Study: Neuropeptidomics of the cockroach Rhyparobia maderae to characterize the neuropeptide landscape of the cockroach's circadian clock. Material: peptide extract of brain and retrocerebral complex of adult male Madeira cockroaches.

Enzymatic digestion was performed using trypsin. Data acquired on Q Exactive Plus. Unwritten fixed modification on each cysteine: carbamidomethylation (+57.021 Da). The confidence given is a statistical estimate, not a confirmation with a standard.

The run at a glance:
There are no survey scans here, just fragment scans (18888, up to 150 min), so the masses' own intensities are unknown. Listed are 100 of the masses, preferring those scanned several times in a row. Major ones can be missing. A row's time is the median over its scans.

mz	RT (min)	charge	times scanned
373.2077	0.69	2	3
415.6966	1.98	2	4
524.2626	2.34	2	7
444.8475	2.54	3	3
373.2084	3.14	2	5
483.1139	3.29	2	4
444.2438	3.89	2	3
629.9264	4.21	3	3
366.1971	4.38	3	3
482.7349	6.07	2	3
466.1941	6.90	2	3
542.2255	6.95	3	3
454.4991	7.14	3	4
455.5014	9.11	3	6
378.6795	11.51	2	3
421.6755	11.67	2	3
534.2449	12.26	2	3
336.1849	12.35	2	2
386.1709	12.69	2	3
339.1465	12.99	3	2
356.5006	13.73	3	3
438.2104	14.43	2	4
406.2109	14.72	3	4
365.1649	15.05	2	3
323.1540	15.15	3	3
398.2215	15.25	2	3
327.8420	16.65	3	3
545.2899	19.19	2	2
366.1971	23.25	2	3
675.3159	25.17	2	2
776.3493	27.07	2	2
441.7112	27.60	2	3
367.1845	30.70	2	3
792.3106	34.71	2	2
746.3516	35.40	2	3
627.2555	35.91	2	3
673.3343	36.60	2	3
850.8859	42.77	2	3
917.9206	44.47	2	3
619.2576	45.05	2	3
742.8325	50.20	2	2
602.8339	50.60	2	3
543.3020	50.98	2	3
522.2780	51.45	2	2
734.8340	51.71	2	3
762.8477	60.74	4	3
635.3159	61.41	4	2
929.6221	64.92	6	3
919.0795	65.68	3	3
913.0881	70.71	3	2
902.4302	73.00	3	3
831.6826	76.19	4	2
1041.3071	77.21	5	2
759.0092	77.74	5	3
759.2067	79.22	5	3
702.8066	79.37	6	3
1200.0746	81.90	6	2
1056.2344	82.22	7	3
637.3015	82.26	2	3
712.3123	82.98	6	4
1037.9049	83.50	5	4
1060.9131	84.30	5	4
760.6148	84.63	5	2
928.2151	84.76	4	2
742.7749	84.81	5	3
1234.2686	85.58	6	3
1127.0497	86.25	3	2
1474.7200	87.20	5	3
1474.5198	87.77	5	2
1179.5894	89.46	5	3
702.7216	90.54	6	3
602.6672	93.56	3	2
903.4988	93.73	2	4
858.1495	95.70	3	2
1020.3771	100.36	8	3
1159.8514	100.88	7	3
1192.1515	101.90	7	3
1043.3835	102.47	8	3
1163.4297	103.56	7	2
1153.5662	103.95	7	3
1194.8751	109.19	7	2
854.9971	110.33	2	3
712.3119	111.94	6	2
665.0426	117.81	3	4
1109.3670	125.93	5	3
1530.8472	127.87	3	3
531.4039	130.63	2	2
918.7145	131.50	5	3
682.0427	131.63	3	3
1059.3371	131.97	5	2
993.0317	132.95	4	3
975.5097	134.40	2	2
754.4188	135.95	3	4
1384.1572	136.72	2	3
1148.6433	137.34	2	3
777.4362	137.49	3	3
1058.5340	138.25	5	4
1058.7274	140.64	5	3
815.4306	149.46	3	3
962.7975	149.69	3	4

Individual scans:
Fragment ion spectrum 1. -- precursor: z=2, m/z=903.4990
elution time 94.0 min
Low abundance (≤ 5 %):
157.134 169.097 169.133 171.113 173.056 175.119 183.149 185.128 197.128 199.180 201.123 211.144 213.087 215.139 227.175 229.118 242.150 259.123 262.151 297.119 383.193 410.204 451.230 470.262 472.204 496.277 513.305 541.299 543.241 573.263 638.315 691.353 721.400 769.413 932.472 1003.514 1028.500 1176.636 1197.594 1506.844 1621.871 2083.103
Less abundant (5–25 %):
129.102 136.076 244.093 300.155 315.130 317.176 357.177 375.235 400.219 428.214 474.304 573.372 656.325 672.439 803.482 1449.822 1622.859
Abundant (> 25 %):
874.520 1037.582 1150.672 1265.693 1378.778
Candidate sequences:
#1 LADGAIDLYAMVVVLSR (almost certain, 99%)
Fragment annotation: y1 at 175.119 | y2 at 262.151 | y3 at 375.235 | y4 at 474.304 | y5 at 573.372 | y6 at 672.439 | y7 at 803.482 | y8 at 874.520 | y9 at 1037.582 | y10 at 1150.672 | y11 at 1265.693 | y12 at 1378.778 | y13 at 1449.822 | y14 at 1506.844 | y15 at 1621.871 | b2 at 185.128 | b3 at 300.155 | b4 at 357.177 | b5 at 428.214 | b6 at 541.299 | b7 at 656.325 | b8 at 769.413 | b9 at 932.472 | b10 at 1003.514 | b5-H2O at 410.204 | b7-H2O at 638.315 | a2 at 157.134 | a5 at 400.219 | a6 at 513.305 | int(DG) at 173.056 | int(LS) at 201.123 | int(ID) at 229.118 | int(GAI) at 242.150 | int(ADG) at 244.093 | int(ADGA) at 315.130 | imm(Y) at 136.076

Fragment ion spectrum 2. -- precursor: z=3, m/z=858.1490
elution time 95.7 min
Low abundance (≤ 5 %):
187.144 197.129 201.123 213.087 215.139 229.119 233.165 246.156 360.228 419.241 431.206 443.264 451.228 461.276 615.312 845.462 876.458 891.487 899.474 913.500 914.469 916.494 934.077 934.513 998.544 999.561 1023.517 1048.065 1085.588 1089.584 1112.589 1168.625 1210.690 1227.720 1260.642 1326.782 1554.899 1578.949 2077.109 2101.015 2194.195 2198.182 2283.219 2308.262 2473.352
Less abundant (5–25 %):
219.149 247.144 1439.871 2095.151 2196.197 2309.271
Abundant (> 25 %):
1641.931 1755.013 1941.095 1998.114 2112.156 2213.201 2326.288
Candidate sequences:
#1 VFITNGWLSDLVIVVAVTNREAR (almost certain, 99%)
Fragment annotation: y2 at 246.156 | y7 at 845.462 | y8 at 916.494 | y11 at 1227.720 | y12 at 1326.782 | y13 at 1439.871 | y14 at 1554.899 | y15 at 1641.931 | y16 at 1755.013 | y17 at 1941.095 | y18 at 1998.114 | y18^2+ at 999.561 | y19 at 2112.156 | y20 at 2213.201 | y21 at 2326.288 | y22 at 2473.352 | b2 at 247.144 | b3 at 360.228 | b4 at 461.276 | y8-NH3 at 899.474 | y9-NH3 at 998.544 | y11-NH3 at 1210.690 | y19-NH3^2+ at 1048.065 | y21-H2O at 2308.262 | b4-H2O at 443.264 | b6-NH3 at 615.312 | b8-H2O at 913.500 | b8-NH3 at 914.469 | b21-H2O at 2309.271 | a2 at 219.149 | int(IT-CO) at 187.144 | int(IT-H2O) at 197.129 | int(LS) at 201.123 | int(IT) at 215.139 | int(DL) at 229.119

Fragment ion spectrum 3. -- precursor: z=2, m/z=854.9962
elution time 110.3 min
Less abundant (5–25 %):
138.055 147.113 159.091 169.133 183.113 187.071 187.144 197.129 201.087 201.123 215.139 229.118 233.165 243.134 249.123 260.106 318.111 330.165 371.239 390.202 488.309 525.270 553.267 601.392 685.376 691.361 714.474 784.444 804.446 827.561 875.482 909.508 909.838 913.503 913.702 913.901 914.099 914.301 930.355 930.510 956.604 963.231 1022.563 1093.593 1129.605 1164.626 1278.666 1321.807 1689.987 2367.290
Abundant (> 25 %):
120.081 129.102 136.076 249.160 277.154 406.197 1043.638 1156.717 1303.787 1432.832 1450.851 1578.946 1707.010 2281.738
Candidate sequences:
#1 YLEFISEIIIEVLK (almost certain, 99%)
Fragment annotation: y1 at 147.113 | y4 at 488.309 | y5 at 601.392 | y6 at 714.474 | y7 at 827.561 | y8 at 956.604 | y9 at 1043.638 | y10 at 1156.717 | y11 at 1303.787 | y12 at 1432.832 | b2 at 277.154 | b3 at 406.197 | b4 at 553.267 | y1-H2O at 129.102 | a2 at 249.160 | a4 at 525.270 | int(IS-H2O) at 183.113 | int(IS) at 201.123 | int(LE-CO) at 215.139 | int(EV) at 229.118 | int(LE) at 243.134 | int(ISE) at 330.165 | int(LEF) at 390.202 | imm(F) at 120.081 | imm(Y) at 136.076

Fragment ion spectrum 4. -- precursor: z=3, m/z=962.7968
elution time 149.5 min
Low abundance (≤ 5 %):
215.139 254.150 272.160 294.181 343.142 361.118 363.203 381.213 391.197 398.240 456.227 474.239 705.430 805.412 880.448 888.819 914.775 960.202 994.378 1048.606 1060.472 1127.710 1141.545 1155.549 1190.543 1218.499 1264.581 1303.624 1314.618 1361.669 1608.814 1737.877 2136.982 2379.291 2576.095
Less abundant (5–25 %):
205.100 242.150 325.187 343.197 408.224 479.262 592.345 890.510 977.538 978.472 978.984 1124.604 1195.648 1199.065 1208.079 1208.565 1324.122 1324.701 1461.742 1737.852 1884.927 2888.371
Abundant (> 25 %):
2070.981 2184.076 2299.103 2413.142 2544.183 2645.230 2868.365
Candidate sequences:
#1 AGLTMNDIDAFEFHEAFSGQILANFK (almost certain, 99%)
Fragment annotation: y2 at 294.181 | y3 at 408.224 | y4 at 479.262 | y5 at 592.345 | y6 at 705.430 | y8 at 890.510 | y9 at 977.538 | y10 at 1124.604 | y11 at 1195.648 | y13 at 1461.742 | y14 at 1608.814 | y15 at 1737.852 | y16 at 1884.927 | y18 at 2070.981 | y19 at 2184.076 | y20 at 2299.103 | y21 at 2413.142 | y22 at 2544.183 | y23 at 2645.230 | b3 at 242.150 | b4 at 343.197 | b5 at 474.239 | y3-NH3 at 391.197 | y20-NH3^2+ at 1141.545 | b4-H2O at 325.187 | b5-H2O at 456.227 | int(LT) at 215.139 | int(GLT-H2O) at 254.150 | int(GLT) at 272.160 | int(MND) at 361.118

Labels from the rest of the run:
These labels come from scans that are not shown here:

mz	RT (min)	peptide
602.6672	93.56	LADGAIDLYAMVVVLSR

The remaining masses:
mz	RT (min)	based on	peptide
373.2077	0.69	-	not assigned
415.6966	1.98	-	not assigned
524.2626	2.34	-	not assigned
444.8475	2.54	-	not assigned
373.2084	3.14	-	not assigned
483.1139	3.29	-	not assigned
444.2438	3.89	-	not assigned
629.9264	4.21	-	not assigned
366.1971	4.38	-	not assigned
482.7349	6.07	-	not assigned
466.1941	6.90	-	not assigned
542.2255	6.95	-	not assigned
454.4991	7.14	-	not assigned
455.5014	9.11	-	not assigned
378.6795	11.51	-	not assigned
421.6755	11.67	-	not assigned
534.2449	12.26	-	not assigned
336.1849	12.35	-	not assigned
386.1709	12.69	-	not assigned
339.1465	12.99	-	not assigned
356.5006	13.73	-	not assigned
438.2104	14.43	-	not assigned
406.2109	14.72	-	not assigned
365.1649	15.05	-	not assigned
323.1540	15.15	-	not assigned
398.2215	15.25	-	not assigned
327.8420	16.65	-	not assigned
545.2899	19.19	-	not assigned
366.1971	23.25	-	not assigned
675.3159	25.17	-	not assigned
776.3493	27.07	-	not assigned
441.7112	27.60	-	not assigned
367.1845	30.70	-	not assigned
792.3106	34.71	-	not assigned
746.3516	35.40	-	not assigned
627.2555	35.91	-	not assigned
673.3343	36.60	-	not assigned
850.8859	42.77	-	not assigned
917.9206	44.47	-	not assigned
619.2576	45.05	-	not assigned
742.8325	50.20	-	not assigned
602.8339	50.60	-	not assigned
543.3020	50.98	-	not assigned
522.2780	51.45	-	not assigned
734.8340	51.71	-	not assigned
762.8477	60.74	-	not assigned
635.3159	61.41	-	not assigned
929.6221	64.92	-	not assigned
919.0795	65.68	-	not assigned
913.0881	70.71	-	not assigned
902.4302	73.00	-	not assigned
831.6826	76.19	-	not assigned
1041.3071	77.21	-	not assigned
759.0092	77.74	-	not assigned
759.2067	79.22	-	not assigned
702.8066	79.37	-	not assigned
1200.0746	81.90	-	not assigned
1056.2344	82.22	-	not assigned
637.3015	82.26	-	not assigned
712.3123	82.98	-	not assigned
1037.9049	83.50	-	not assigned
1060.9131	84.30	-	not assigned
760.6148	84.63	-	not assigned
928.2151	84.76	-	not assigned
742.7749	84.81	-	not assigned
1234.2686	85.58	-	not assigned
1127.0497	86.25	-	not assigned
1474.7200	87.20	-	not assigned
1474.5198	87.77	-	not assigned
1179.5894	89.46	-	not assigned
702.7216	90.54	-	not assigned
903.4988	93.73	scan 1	LADGAIDLYAMVVVLSR
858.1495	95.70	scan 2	VFITNGWLSDLVIVVAVTNREAR
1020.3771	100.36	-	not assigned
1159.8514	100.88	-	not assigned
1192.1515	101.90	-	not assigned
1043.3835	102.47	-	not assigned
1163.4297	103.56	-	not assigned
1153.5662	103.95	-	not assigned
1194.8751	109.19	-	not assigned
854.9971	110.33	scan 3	YLEFISEIIIEVLK
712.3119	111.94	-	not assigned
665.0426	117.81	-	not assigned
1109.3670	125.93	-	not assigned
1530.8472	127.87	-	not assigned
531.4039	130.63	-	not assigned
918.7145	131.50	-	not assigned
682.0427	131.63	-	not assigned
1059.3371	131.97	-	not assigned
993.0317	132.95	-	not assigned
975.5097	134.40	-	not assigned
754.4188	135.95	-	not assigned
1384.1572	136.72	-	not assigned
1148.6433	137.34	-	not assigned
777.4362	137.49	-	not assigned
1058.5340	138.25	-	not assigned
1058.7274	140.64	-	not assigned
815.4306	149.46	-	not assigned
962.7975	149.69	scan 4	AGLTMNDIDAFEFHEAFSGQILANFK